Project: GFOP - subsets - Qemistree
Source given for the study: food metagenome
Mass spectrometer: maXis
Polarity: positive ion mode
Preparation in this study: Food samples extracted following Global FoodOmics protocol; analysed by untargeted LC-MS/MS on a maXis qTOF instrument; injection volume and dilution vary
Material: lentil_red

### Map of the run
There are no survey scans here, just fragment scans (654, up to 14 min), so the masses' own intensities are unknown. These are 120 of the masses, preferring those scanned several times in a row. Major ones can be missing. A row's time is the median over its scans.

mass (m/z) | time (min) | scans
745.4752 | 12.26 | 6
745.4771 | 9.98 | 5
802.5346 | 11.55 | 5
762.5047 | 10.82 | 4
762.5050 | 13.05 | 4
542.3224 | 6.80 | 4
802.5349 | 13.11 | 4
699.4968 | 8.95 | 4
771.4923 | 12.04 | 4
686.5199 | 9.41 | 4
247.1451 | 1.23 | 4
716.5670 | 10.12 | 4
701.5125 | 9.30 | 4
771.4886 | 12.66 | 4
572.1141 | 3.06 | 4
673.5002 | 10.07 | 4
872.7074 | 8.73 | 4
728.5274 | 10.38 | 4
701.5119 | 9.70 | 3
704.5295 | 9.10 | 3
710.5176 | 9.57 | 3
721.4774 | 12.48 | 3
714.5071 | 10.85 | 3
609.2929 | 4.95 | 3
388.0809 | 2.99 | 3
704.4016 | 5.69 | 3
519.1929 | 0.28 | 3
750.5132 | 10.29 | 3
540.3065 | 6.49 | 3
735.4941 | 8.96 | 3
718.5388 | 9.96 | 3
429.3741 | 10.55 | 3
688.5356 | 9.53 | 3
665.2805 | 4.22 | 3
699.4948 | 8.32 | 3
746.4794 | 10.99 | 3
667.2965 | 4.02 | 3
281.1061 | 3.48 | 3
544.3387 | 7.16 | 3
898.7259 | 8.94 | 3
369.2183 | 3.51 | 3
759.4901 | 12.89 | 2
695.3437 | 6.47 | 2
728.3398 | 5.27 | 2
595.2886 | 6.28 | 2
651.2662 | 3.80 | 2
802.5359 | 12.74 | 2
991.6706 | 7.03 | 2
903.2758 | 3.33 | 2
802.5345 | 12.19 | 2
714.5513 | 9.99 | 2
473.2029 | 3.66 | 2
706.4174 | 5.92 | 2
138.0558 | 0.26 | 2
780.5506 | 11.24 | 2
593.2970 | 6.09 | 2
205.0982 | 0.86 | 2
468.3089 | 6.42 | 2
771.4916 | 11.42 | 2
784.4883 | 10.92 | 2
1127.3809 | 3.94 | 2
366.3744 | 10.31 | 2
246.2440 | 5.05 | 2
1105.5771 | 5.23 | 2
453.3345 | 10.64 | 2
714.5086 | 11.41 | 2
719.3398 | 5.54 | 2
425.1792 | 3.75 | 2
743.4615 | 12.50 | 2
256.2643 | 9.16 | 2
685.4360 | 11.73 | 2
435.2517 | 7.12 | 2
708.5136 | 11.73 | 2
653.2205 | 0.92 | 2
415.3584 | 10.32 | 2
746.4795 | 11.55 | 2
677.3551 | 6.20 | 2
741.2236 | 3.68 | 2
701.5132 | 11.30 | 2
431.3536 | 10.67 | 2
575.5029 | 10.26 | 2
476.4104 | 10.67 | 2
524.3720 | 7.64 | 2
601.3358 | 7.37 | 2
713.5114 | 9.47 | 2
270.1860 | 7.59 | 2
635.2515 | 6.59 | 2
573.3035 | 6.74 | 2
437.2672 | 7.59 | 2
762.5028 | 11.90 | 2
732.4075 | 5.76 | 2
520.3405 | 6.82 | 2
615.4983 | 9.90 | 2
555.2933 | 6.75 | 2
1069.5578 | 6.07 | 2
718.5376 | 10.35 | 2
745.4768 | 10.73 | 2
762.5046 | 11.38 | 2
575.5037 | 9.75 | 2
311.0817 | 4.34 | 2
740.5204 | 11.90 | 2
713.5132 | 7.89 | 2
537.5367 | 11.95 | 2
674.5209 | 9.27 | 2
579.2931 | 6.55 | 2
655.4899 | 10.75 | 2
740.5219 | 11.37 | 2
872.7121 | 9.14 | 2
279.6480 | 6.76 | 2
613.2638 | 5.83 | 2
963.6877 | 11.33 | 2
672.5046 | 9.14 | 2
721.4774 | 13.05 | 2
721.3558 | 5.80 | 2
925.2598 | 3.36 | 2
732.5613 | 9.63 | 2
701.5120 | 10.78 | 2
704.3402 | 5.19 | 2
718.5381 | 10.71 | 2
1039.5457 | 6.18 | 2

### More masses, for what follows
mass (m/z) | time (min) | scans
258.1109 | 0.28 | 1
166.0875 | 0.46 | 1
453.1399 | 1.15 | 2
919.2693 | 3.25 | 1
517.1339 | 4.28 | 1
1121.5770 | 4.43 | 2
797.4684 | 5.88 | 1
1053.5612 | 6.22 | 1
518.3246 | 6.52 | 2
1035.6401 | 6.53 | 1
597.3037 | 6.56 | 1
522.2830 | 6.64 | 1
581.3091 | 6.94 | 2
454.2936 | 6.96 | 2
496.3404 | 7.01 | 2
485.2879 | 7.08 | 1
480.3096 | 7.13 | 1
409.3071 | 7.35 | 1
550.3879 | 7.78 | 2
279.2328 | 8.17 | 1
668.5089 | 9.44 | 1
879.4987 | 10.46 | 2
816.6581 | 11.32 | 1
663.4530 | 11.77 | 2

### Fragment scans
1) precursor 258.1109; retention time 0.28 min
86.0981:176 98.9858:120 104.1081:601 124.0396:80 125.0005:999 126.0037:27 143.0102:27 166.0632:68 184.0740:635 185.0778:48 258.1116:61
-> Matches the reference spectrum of Glycero-3-phosphocholine. Formula C8H20NO6P, ion [M+H]+, structure O=P([O-])(OCC[N+](C)(C)C)OCC(O)CO.
Annotated peaks: m/z 98.9858 H4O4P+; m/z 104.1081 C5H14NO+ choline; m/z 125.0005 C2H6O4P+; m/z 166.0632 C5H13NO3P+ (*P(=O)([O-])OCC[N+](C)(C)C); m/z 184.0740 C5H15NO4P+ phosphocholine head group; m/z 258.1116 precursor

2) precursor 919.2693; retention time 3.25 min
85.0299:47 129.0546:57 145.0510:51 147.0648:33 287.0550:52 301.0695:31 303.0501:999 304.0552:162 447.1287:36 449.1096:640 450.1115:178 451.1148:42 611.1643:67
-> Tentatively CC1OC(OCC2OC(OC3C(Oc4c(-c5ccc(O)c(O)c5)oc5cc(OC6OC(C)C(O)C(O)C6O)cc(O)c5c4=O)OC(CO)C(O)C3O)C(O)C(O)C2O)C(O)C(O)C1O or a related isomer (C39H50O25, [M+H]+). (p = 0.53). Likely class: Flavonoids.
Annotated peaks: m/z 85.0299 C4H5O2+; m/z 129.0546 C6H9O3+; m/z 145.0510 C6H9O4+; m/z 287.0550 C15H11O6+; m/z 303.0501 C15H11O7+; m/z 449.1096 C21H21O11+; m/z 611.1643 C27H31O16+
Possible structures for C39H50O25 [M+H]+ (probability): CC1OC(OCC2OC(OC3C(Oc4c(-c5ccc(O)c(O)c5)oc5cc(OC6OC(C)C(O)C(O)C6O)cc(O)c5c4=O)OC(CO)C(O)C3O)C(O)C(O)C2O)C(O)C(O)C1O (14%); CC1OC(OCC2OC(Oc3c(-c4ccc(O)c(O)c4)oc4cc(OC5OC(C)C(O)C(O)C5O)cc(O)c4c3=O)C(OC3OC(CO)C(O)C(O)C3O)C(O)C2O)C(O)C(O)C1O (5%); Quercetin 3-(glucosyl-(1->4)-rhamnoside) 7-rutinoside, CC1OC(OCC2OC(Oc3cc(O)c4c(=O)c(OC5OC(C)C(OC6OC(CO)C(O)C(O)C6O)C(O)C5O)c(-c5ccc(O)c(O)c5)oc4c3)C(O)C(O)C2O)C(O)C(O)C1O (5%); CC1OC(Oc2cc(O)c3c(=O)c(OC4OC(COC5OC(C)C(O)C(OC6OC(CO)C(O)C(O)C6O)C5O)C(O)C(O)C4O)c(-c4ccc(O)c(O)c4)oc3c2)C(O)C(O)C1O (in silico) (5%); CC1OC(Oc2cc(O)c3c(=O)c(OC4OC(COC5OC(CO)C(O)C(O)C5O)C(O)C(O)C4OC4OC(C)C(O)C(O)C4O)c(-c4ccc(O)c(O)c4)oc3c2)C(O)C(O)C1O (in silico) (5%); none of these (66%)

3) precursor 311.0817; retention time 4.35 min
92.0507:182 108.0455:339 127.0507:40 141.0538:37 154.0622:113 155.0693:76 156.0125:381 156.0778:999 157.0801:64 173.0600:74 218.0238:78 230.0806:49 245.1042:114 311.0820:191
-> Likely Sulfadimethoxine, COc1cc(NS(=O)(=O)c2ccc(N)cc2)nc(OC)n1 (C12H14N4O4S, [M+H]+). (p = 0.79). Likely class: Benzene and substituted derivatives.
Annotated peaks: m/z 92.0507 C6H6N+ (*c1ccc(N)cc1); m/z 108.0455 C6H6NO+; m/z 154.0622 C6H8N3O2+ (*Nc1cc(OC)nc(OC)n1); m/z 156.0125 C6H6NO2S+ (*S(=O)(=O)c1ccc(N)cc1); m/z 156.0778 C6H10N3O2+ (*Nc1cc(OC)nc(OC)n1); m/z 218.0238 C6H8N3O4S+ (*S(=O)(=O)Nc1cc(OC)nc(OC)n1); m/z 245.1042 C12H13N4O2+ (loss of H2O2S); m/z 311.0820 precursor
Possible structures for C12H14N4O4S [M+H]+ (probability): Sulfadimethoxine, COc1cc(NS(=O)(=O)c2ccc(N)cc2)nc(OC)n1 (79%); sulphamoprine, COc1cc(OC)nc(NS(=O)(=O)c2ccc(N)cc2)n1 (9%); Sulfadoxine, COc1ncnc(NS(=O)(=O)c2ccc(N)cc2)c1OC (5%); none of these (7%)

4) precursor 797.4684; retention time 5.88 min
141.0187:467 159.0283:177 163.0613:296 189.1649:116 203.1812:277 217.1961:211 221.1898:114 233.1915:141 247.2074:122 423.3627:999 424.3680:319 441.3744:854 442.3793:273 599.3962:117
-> Tentatively Soyasaponin III, CC1(C)CC(O)C2(C)CCC3(C)C(=CCC4C5(C)CCC(OC6OC(C(=O)O)C(O)C(O)C6OC6OC(CO)C(O)C(O)C6O)C(C)(CO)C5CCC43C)C2C1 or a related isomer (C42H68O14, [M+H]+). (p = 0.69). Likely class: Prenol lipids.
Annotated peaks: m/z 141.0187 C6H5O4+; m/z 163.0613 C6H11O5+; m/z 189.1649 C14H21+; m/z 203.1812 C15H23+; m/z 217.1961 C16H25+; m/z 233.1915 C16H25O+; m/z 247.2074 C17H27O+; m/z 423.3627 C30H47O+; m/z 441.3744 C30H49O2+; m/z 599.3962 C36H55O7+

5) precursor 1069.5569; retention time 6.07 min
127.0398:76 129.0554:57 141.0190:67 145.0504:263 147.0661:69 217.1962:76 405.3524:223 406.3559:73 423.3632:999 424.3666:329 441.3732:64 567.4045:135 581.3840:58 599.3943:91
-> [M+H]+ of C54H84O21; probably Soyasaponin bg, CC1=C(O)C(=O)CC(OC2CC(C)(C)CC3C4=CCC5C6(C)CCC(OC7OC(C(=O)O)C(O)C(O)C7OC7OC(CO)C(O)C(O)C7OC7OC(C)C(O)C(O)C7O)C(C)(CO)C6CCC5(C)C4(C)CCC23C)O1 or a near isomer. (p = 0.72).
Annotated peaks: m/z 127.0398 C6H7O3+; m/z 129.0554 C6H9O3+; m/z 141.0190 C6H5O4+; m/z 145.0504 C6H9O4+; m/z 147.0661 C6H11O4+; m/z 217.1962 C16H25+; m/z 405.3524 C30H45+; m/z 423.3632 C30H47O+; m/z 441.3732 C30H49O2+; m/z 599.3943 C36H55O7+

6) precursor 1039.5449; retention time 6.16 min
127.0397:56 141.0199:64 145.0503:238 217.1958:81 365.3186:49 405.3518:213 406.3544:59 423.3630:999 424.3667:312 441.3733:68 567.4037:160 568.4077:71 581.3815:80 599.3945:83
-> [M+H]+ of C53H82O20; probably 3-Rha(1-2)Ara(1-2)GluA-22-DDMP Soyasaponenol B (NMR), CC1=C(O)C(=O)CC(OC2CC(C)(C)CC3C4=CCC5C6(C)CCC(OC7OC(C(=O)O)C(O)C(O)C7OC7OCC(O)C(O)C7OC7OC(C)C(O)C(O)C7O)C(C)(CO)C6CCC5(C)C4(C)CCC23C)O1 or a near isomer. (p = 0.80). Likely class: Organooxygen compounds.
Annotated peaks: m/z 127.0397 C6H7O3+; m/z 141.0199 C6H5O4+; m/z 145.0503 C6H9O4+; m/z 217.1958 C16H25+; m/z 405.3518 C30H45+; m/z 423.3630 C30H47O+; m/z 441.3733 C30H49O2+; m/z 599.3945 C36H55O7+

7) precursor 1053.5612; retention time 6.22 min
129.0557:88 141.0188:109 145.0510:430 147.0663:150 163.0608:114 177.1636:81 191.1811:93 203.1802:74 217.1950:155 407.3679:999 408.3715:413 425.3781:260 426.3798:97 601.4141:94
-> Tentatively CC1OC(OC2C(OC3C(OC4CCC5(C)C(CCC6(C)C5CC=C5C7CC(C)(C)CC(O)C7(C)CCC56C)C4(C)C)OC(C(=O)O)C(O)C3O)OC(CO)C(O)C2OC2OC(CO)C(O)C(O)C2O)C(O)C(O)C1O or a related isomer (C54H88O22, [M+H-2H2O]+). (p = 0.51).
Annotated peaks: m/z 129.0557 C6H9O3+; m/z 141.0188 C6H5O4+; m/z 145.0510 C6H9O4+; m/z 147.0663 C6H11O4+; m/z 163.0608 C6H11O5+; m/z 191.1811 C14H23+; m/z 203.1802 C15H23+; m/z 407.3679 C30H47+; m/z 425.3781 C30H49O+; m/z 601.4141 C36H57O7+
Possible structures for C54H88O22 [M+H-2H2O]+ (probability): CC1OC(OC2C(OC3C(OC4CCC5(C)C(CCC6(C)C5CC=C5C7CC(C)(C)CC(O)C7(C)CCC56C)C4(C)C)OC(C(=O)O)C(O)C3O)OC(CO)C(O)C2OC2OC(CO)C(O)C(O)C2O)C(O)C(O)C1O (8%); CC1OC(OC2C(OC3C(OC4CCC5(C)C(CCC6(C)C5CC=C5C7CC(C)(C)CC(OC8OC(CO)C(O)C(O)C8O)C7(C)CCC56C)C4(C)C)OC(C(=O)O)C(O)C3O)OC(CO)C(O)C2O)C(O)C(O)C1O (5%); none of these (87%)

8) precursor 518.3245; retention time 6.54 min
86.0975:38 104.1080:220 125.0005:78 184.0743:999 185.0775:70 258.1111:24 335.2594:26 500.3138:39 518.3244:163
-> Level 3: LPC 18:3 | C26H48NO7P | [M+H]+. Double-bond position and branching are not determined.
Annotated peaks: m/z 104.1080 C5H14NO+; m/z 125.0005 C2H6O4P+; m/z 184.0743 C5H15NO4P+; m/z 518.3244 precursor

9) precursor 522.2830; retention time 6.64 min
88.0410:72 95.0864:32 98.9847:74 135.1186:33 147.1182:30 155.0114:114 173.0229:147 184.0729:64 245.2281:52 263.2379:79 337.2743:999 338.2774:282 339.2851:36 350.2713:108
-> Probably LPS 18:2, C24H44NO9P, as [M+H]+. (p = 0.72).
Annotated peaks: m/z 98.9847 H4O4P+; m/z 155.0114 C3H8O5P+; m/z 173.0229 C3H10O6P+; m/z 245.2281 C18H29+; m/z 263.2379 C18H31O+; m/z 337.2743 C21H37O3+; m/z 350.2713 C21H36NO3+

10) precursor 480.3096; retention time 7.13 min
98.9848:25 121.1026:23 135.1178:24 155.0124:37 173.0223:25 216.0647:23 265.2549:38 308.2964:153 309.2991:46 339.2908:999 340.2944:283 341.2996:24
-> Lipid: LPE 18:1 (C23H46NO7P, [M+H]+).
Annotated peaks: m/z 308.2964 C20H38NO+; m/z 339.2908 C21H39O3+

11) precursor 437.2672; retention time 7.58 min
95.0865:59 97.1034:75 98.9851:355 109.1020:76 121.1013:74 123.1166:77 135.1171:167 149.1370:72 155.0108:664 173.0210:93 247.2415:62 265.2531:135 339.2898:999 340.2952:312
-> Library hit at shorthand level: LPA 18:1 | C21H41O7P | [M+H]+. Class: lysophosphatidic acid.
Annotated peaks: m/z 95.0865 C7H11+; m/z 98.9851 H4O4P+; m/z 109.1020 C8H13+; m/z 121.1013 C9H13+; m/z 123.1166 C9H15+; m/z 135.1171 C10H15+; m/z 155.0108 C3H8O5P+; m/z 173.0210 C3H10O6P+; m/z 265.2531 C18H33O+; m/z 339.2898 C21H39O3+ (loss of H3PO4)

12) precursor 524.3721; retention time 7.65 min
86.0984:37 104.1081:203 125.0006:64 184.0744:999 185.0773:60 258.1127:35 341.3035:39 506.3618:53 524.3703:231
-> Level 3: LPC 18:0 | C26H54NO7P | [M+H]+. The spectrum gives chain length, not branching or attachment site.
Annotated peaks: m/z 104.1081 C5H14NO+; m/z 125.0006 C2H6O4P+; m/z 184.0744 C5H15NO4P+; m/z 506.3618 C26H53NO6P+ (loss of H2O); m/z 524.3703 precursor

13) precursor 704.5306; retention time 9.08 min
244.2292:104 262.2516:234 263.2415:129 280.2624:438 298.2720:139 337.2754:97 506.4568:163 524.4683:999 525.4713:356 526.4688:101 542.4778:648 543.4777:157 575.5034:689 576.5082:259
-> A weak lead: HexCer 32:1;O4, C38H73NO10, [M+H]+. (p = 0.68).
Annotated peaks: m/z 244.2292 C14H30NO2+; m/z 337.2754 C21H37O3+; m/z 506.4568 C32H60NO3+; m/z 524.4683 C32H62NO4+; m/z 526.4688 C35H60NO2+; m/z 542.4778 C32H64NO5+; m/z 543.4777 C36H63O3+; m/z 575.5034 C37H67O4+

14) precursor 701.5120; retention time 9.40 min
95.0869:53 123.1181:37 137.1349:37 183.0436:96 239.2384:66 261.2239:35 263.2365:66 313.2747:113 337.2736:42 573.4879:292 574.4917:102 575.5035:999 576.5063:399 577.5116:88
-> Tentatively 1-palmitoyl-2-linoleoyl-glycero-3-phosphoethanol, CCCCCC=CCC=CCCCCCCCC(=O)OC(COC(=O)CCCCCCCCCCCCCCC)COP(=O)(O)OCC or a related isomer (C39H73O8P, [M+H]+). (p = 0.55).
Annotated peaks: m/z 95.0869 C7H11+; m/z 183.0436 C5H12O5P+; m/z 239.2384 C16H31O+; m/z 313.2747 C19H37O3+; m/z 573.4879 C37H65O4+; m/z 575.5035 C37H67O4+

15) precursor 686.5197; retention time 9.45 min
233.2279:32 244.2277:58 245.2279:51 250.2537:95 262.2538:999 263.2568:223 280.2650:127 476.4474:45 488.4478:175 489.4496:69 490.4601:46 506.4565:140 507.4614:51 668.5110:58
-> A weak lead: HexCer 32:2;O3, C38H71NO9, [M+H]+. (p = 0.62).
Annotated peaks: m/z 244.2277 C14H30NO2+; m/z 245.2279 C18H29+; m/z 250.2537 C17H32N+; m/z 262.2538 C18H32N+; m/z 280.2650 C18H34NO+; m/z 476.4474 C31H58NO2+; m/z 488.4478 C32H58NO2+; m/z 668.5110 C38H70NO8+ (loss of H2O)

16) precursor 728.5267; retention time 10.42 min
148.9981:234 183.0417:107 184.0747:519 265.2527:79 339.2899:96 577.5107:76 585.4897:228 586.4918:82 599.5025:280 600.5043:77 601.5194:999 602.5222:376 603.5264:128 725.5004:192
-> phosphatidylcholine; PC 32:3; C40H74NO8P; [M+H]+.
Annotated peaks: m/z 183.0417 C5H12O5P+; m/z 184.0747 C5H15NO4P+; m/z 265.2527 C18H33O+; m/z 339.2899 C21H39O3+; m/z 585.4897 C38H65O4+; m/z 601.5194 C39H69O4+

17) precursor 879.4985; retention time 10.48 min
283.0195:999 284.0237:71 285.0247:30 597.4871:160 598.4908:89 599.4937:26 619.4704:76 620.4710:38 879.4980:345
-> [M+Na]+ of PI 36:5, C45H77O13P. (p = 0.96).
Annotated peaks: m/z 283.0195 C6H13NaO9P+; m/z 879.4980 precursor

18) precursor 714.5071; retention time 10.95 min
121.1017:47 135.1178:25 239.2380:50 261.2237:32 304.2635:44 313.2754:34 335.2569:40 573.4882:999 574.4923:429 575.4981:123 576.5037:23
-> [M+H]+ of PE 34:3, C39H72NO8P (rule-based lipid annotation).
Annotated peaks: m/z 121.1017 C9H13+; m/z 239.2380 C16H31O+; m/z 573.4882 C37H65O4+

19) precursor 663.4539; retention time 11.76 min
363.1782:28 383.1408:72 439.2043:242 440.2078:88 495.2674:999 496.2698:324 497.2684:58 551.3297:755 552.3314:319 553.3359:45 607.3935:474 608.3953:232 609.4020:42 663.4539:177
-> Level 2: Tris(2,4-di-tert-butylphenyl)phosphate | C42H63O4P | [M+H]+ | CC(C)(C)c1ccc(OP(=O)(Oc2ccc(C(C)(C)C)cc2C(C)(C)C)Oc2ccc(C(C)(C)C)cc2C(C)(C)C)c(C(C)(C)C)c1. Compound class: Organic phosphoric acids and derivatives.
Annotated peaks: m/z 383.1408 C22H24O4P+; m/z 439.2043 C26H32O4P+; m/z 495.2674 C30H40O4P+; m/z 551.3297 C34H48O4P+; m/z 607.3935 C38H56O4P+ (loss of C4H8); m/z 663.4539 precursor

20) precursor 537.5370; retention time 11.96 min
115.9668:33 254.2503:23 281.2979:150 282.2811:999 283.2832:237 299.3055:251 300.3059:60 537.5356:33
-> Tentatively N-[2-(hexadecanoylamino)ethyl]hexadecanamide, CCCCCCCCCCCCCCCC(=O)NCCNC(=O)CCCCCCCCCCCCCCC or a related isomer (C34H68N2O2, [M+H]+). (p = 0.68). Likely class: Fatty Acyls.
Annotated peaks: m/z 281.2979 C18H37N2+; m/z 282.2811 C18H36NO+; m/z 537.5356 precursor

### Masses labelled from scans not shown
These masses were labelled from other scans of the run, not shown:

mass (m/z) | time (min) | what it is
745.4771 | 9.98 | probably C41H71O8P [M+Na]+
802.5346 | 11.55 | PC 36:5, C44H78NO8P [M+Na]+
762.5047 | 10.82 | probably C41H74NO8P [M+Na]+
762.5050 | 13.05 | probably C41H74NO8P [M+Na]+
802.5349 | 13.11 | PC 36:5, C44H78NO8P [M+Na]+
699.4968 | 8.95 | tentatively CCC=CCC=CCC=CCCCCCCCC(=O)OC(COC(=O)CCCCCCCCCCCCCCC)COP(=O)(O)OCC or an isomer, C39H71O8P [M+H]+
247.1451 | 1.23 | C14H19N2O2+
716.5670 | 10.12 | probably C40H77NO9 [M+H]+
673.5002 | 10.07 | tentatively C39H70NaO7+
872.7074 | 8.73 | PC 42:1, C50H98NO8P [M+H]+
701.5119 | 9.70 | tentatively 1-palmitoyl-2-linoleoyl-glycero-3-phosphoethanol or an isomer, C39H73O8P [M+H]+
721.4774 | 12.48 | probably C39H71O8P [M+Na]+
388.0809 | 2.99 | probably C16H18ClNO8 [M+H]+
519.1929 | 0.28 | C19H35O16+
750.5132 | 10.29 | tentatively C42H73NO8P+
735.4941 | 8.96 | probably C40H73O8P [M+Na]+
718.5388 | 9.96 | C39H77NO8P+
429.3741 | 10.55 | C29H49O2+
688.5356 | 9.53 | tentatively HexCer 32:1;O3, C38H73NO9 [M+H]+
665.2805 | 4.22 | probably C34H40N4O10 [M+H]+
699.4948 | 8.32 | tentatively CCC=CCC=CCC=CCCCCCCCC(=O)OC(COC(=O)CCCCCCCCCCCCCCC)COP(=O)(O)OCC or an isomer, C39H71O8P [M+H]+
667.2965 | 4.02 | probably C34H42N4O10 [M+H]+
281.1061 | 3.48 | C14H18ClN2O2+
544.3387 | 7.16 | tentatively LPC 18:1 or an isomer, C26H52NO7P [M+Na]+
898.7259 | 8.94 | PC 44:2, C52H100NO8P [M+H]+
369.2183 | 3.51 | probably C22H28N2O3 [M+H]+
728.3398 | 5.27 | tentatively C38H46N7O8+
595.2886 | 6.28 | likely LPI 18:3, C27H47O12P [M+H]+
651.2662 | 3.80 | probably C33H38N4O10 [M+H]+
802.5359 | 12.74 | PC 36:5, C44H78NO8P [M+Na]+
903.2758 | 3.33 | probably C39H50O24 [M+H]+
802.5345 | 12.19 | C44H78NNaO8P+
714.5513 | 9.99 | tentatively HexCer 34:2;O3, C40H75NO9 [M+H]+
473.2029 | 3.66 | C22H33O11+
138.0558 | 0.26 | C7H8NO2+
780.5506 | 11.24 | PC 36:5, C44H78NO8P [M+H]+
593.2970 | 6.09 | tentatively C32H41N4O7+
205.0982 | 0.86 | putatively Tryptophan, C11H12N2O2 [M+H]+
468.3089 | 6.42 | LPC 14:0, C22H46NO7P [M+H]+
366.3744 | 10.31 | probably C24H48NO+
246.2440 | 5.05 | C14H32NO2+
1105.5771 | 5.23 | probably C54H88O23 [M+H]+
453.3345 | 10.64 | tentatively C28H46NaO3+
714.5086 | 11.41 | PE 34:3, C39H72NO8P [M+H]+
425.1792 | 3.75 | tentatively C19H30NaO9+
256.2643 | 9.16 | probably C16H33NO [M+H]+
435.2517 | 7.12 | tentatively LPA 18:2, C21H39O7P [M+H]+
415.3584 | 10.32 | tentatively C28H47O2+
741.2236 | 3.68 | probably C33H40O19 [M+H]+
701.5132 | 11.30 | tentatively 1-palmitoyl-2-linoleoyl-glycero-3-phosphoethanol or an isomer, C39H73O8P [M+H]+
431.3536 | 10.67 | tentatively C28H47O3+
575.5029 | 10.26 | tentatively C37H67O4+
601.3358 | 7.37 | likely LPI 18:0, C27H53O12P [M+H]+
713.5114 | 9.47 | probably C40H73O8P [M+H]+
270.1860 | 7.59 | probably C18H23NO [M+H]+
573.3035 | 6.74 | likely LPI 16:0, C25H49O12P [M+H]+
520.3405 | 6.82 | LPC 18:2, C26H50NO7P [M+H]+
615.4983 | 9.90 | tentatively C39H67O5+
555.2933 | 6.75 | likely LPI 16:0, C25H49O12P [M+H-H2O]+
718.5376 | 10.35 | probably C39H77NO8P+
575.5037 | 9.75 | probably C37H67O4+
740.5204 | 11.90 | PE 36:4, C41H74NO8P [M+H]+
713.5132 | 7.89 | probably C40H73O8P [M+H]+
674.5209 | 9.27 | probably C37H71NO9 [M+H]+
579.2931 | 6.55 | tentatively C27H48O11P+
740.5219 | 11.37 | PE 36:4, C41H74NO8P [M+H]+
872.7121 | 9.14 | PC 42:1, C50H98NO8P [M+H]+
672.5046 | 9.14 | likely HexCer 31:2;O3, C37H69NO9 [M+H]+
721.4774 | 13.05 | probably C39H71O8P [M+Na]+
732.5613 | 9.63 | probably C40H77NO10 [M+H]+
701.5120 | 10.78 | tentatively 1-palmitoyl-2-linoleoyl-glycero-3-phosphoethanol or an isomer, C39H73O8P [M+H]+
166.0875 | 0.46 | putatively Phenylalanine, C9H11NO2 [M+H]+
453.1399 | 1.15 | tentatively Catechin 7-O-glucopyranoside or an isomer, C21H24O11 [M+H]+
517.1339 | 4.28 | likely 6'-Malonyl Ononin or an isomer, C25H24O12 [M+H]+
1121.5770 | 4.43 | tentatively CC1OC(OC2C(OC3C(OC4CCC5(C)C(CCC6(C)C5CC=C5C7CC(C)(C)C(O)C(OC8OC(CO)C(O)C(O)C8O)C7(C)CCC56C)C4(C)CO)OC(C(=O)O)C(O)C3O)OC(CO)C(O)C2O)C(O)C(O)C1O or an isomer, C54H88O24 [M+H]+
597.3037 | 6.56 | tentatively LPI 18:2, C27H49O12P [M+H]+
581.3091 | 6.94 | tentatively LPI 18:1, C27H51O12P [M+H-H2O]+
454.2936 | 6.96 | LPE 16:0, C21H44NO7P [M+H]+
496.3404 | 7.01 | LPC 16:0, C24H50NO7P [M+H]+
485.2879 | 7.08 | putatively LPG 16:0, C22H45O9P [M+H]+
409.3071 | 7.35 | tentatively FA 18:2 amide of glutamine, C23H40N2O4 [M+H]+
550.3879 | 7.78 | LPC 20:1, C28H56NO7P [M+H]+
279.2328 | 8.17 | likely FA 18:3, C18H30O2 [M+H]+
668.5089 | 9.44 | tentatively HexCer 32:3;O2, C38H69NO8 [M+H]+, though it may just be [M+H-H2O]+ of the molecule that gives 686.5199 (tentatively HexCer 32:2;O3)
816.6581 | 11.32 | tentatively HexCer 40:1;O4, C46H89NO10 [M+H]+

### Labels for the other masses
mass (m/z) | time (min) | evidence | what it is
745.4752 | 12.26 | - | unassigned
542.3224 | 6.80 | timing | probably [M+Na]+ of the molecule that gives 520.3405 (LPC 18:2)
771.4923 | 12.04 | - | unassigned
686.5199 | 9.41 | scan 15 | tentatively HexCer 32:2;O3, C38H71NO9 [M+H]+
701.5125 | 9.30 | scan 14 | tentatively 1-palmitoyl-2-linoleoyl-glycero-3-phosphoethanol or an isomer, C39H73O8P [M+H]+
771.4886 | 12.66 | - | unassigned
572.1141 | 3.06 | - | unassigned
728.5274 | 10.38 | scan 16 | PC 32:3, C40H74NO8P [M+H]+
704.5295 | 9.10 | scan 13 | tentatively HexCer 32:1;O4, C38H73NO10 [M+H]+
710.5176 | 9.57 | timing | probably [M+Na]+ of the molecule that gives 688.5356 (tentatively HexCer 32:1;O3)
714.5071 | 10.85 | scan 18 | PE 34:3, C39H72NO8P [M+H]+
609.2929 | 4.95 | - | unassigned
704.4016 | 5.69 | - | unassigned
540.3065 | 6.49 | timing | probably [M+Na]+ of the molecule that gives 518.3246 (LPC 18:3)
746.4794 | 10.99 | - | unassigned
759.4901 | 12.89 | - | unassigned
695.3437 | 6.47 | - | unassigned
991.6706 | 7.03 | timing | probably [2M+H]+ of the molecule that gives 496.3404 (LPC 16:0)
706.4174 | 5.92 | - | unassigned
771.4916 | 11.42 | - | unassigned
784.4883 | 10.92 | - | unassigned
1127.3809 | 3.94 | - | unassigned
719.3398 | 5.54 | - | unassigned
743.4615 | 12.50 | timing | probably [M+2Na-H]+ of the molecule that gives 721.4774 (C39H71O8P)
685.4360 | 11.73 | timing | probably [M+Na]+ of the molecule that gives 663.4530 (putatively Tris(2,4-di-tert-butylphenyl)phosphate), usually a lab contaminant
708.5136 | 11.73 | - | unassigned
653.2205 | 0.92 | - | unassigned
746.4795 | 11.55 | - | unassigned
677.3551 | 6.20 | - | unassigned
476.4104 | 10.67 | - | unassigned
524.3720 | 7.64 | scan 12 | LPC 18:0, C26H54NO7P [M+H]+
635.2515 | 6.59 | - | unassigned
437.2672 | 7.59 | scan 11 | putatively LPA 18:1, C21H41O7P [M+H]+
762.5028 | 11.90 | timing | probably [M+Na]+ of the molecule that gives 740.5204 (PE 36:4)
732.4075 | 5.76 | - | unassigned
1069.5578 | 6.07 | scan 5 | likely Soyasaponin bg or an isomer, C54H84O21 [M+H]+
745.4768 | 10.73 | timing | probably [M+2Na-H]+ of the molecule that gives 701.5120 (C39H73O8P)
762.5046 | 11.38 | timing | probably [M+Na]+ of the molecule that gives 740.5219 (PE 36:4)
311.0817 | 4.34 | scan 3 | likely Sulfadimethoxine, C12H14N4O4S [M+H]+, often an added standard
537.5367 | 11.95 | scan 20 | tentatively N-[2-(hexadecanoylamino)ethyl]hexadecanamide or an isomer, C34H68N2O2 [M+H]+, usually a lab contaminant
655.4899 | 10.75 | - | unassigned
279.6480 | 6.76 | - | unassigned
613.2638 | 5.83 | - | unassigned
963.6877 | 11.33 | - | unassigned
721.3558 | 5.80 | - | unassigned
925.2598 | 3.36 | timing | probably [M+Na]+ of the molecule that gives 903.2758 (C39H50O24)
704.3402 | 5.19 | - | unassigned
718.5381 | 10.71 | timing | probably [M+NH4]+ of the molecule that gives 701.5120 (C39H73O8P)
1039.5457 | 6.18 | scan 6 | likely 3-Rha(1-2)Ara(1-2)GluA-22-DDMP Soyasaponenol B (NMR) or an isomer, C53H82O20 [M+H]+
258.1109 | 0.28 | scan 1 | putatively Glycero-3-phosphocholine, C8H20NO6P [M+H]+
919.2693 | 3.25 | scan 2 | tentatively CC1OC(OCC2OC(OC3C(Oc4c(-c5ccc(O)c(O)c5)oc5cc(OC6OC(C)C(O)C(O)C6O)cc(O)c5c4=O)OC(CO)C(O)C3O)C(O)C(O)C2O)C(O)C(O)C1O or an isomer, C39H50O25 [M+H]+
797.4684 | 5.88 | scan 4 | tentatively Soyasaponin III or an isomer, C42H68O14 [M+H]+
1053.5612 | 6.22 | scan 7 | tentatively CC1OC(OC2C(OC3C(OC4CCC5(C)C(CCC6(C)C5CC=C5C7CC(C)(C)CC(O)C7(C)CCC56C)C4(C)C)OC(C(=O)O)C(O)C3O)OC(CO)C(O)C2OC2OC(CO)C(O)C(O)C2O)C(O)C(O)C1O or an isomer, C54H88O22 [M+H-2H2O]+
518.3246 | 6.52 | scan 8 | LPC 18:3, C26H48NO7P [M+H]+
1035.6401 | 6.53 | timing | probably [2M+H]+ of the molecule that gives 518.3246 (LPC 18:3)
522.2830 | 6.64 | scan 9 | likely LPS 18:2, C24H44NO9P [M+H]+
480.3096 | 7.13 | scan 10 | LPE 18:1, C23H46NO7P [M+H]+
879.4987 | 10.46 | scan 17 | PI 36:5, C45H77O13P [M+Na]+
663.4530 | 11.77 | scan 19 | putatively Tris(2,4-di-tert-butylphenyl)phosphate, C42H63O4P [M+H]+, usually a lab contaminant

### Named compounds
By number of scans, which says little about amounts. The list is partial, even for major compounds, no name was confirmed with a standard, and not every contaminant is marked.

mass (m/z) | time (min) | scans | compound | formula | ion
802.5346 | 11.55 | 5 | PC 36:5 | C44H78NO8P | [M+Na]+
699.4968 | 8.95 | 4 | tentatively CCC=CCC=CCC=CCCCCCCCC(=O)OC(COC(=O)CCCCCCCCCCCCCCC)COP(=O)(O)OCC or an isomer | C39H71O8P | [M+H]+
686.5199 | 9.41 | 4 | tentatively HexCer 32:2;O3 | C38H71NO9 | [M+H]+
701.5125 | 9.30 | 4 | tentatively 1-palmitoyl-2-linoleoyl-glycero-3-phosphoethanol or an isomer | C39H73O8P | [M+H]+
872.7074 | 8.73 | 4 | PC 42:1 | C50H98NO8P | [M+H]+
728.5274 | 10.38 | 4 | PC 32:3 | C40H74NO8P | [M+H]+
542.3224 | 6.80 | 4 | LPC 18:2 | C26H50NO7P | probably [M+Na]+
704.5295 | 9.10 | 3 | tentatively HexCer 32:1;O4 | C38H73NO10 | [M+H]+
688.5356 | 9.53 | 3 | tentatively HexCer 32:1;O3 | C38H73NO9 | [M+H]+
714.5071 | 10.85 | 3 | PE 34:3 | C39H72NO8P | [M+H]+
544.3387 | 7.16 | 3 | tentatively LPC 18:1 or an isomer | C26H52NO7P | [M+Na]+
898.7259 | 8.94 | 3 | PC 44:2 | C52H100NO8P | [M+H]+
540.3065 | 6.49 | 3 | LPC 18:3 | C26H48NO7P | probably [M+Na]+
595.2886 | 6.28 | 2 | likely LPI 18:3 | C27H47O12P | [M+H]+
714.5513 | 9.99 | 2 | tentatively HexCer 34:2;O3 | C40H75NO9 | [M+H]+
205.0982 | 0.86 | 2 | putatively Tryptophan | C11H12N2O2 | [M+H]+
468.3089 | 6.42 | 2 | LPC 14:0 | C22H46NO7P | [M+H]+
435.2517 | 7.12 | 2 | tentatively LPA 18:2 | C21H39O7P | [M+H]+
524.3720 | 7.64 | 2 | LPC 18:0 | C26H54NO7P | [M+H]+
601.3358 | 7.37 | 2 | likely LPI 18:0 | C27H53O12P | [M+H]+
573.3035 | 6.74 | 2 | likely LPI 16:0 | C25H49O12P | [M+H]+
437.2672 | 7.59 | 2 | putatively LPA 18:1 | C21H41O7P | [M+H]+
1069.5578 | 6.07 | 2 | likely Soyasaponin bg or an isomer | C54H84O21 | [M+H]+
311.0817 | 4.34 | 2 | likely Sulfadimethoxine, often an added standard | C12H14N4O4S | [M+H]+
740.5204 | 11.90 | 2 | PE 36:4 | C41H74NO8P | [M+H]+
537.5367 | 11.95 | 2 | tentatively N-[2-(hexadecanoylamino)ethyl]hexadecanamide or an isomer, usually a lab contaminant | C34H68N2O2 | [M+H]+
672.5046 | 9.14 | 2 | likely HexCer 31:2;O3 | C37H69NO9 | [M+H]+
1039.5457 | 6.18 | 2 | likely 3-Rha(1-2)Ara(1-2)GluA-22-DDMP Soyasaponenol B (NMR) or an isomer | C53H82O20 | [M+H]+
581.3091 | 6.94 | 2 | tentatively LPI 18:1 | C27H51O12P | [M+H-H2O]+
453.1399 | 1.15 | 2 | tentatively Catechin 7-O-glucopyranoside or an isomer | C21H24O11 | [M+H]+
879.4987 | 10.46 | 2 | PI 36:5 | C45H77O13P | [M+Na]+
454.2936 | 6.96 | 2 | LPE 16:0 | C21H44NO7P | [M+H]+
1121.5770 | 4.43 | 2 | tentatively CC1OC(OC2C(OC3C(OC4CCC5(C)C(CCC6(C)C5CC=C5C7CC(C)(C)C(O)C(OC8OC(CO)C(O)C(O)C8O)C7(C)CCC56C)C4(C)CO)OC(C(=O)O)C(O)C3O)OC(CO)C(O)C2O)C(O)C(O)C1O or an isomer | C54H88O24 | [M+H]+
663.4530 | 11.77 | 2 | putatively Tris(2,4-di-tert-butylphenyl)phosphate, usually a lab contaminant | C42H63O4P | [M+H]+
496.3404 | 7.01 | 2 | LPC 16:0 | C24H50NO7P | [M+H]+
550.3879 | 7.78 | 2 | LPC 20:1 | C28H56NO7P | [M+H]+
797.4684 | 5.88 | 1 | tentatively Soyasaponin III or an isomer | C42H68O14 | [M+H]+
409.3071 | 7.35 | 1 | tentatively FA 18:2 amide of glutamine | C23H40N2O4 | [M+H]+
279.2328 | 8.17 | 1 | likely FA 18:3 | C18H30O2 | [M+H]+
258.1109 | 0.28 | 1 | putatively Glycero-3-phosphocholine | C8H20NO6P | [M+H]+
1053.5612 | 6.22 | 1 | tentatively CC1OC(OC2C(OC3C(OC4CCC5(C)C(CCC6(C)C5CC=C5C7CC(C)(C)CC(O)C7(C)CCC56C)C4(C)C)OC(C(=O)O)C(O)C3O)OC(CO)C(O)C2OC2OC(CO)C(O)C(O)C2O)C(O)C(O)C1O or an isomer | C54H88O22 | [M+H-2H2O]+
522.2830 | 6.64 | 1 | likely LPS 18:2 | C24H44NO9P | [M+H]+
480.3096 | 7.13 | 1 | LPE 18:1 | C23H46NO7P | [M+H]+
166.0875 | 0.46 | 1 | putatively Phenylalanine | C9H11NO2 | [M+H]+
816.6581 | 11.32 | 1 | tentatively HexCer 40:1;O4 | C46H89NO10 | [M+H]+
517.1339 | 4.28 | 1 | likely 6'-Malonyl Ononin or an isomer | C25H24O12 | [M+H]+
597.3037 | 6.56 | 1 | tentatively LPI 18:2 | C27H49O12P | [M+H]+
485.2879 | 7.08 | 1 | putatively LPG 16:0 | C22H45O9P | [M+H]+
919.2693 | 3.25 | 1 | tentatively CC1OC(OCC2OC(OC3C(Oc4c(-c5ccc(O)c(O)c5)oc5cc(OC6OC(C)C(O)C(O)C6O)cc(O)c5c4=O)OC(CO)C(O)C3O)C(O)C(O)C2O)C(O)C(O)C1O or an isomer | C39H50O25 | [M+H]+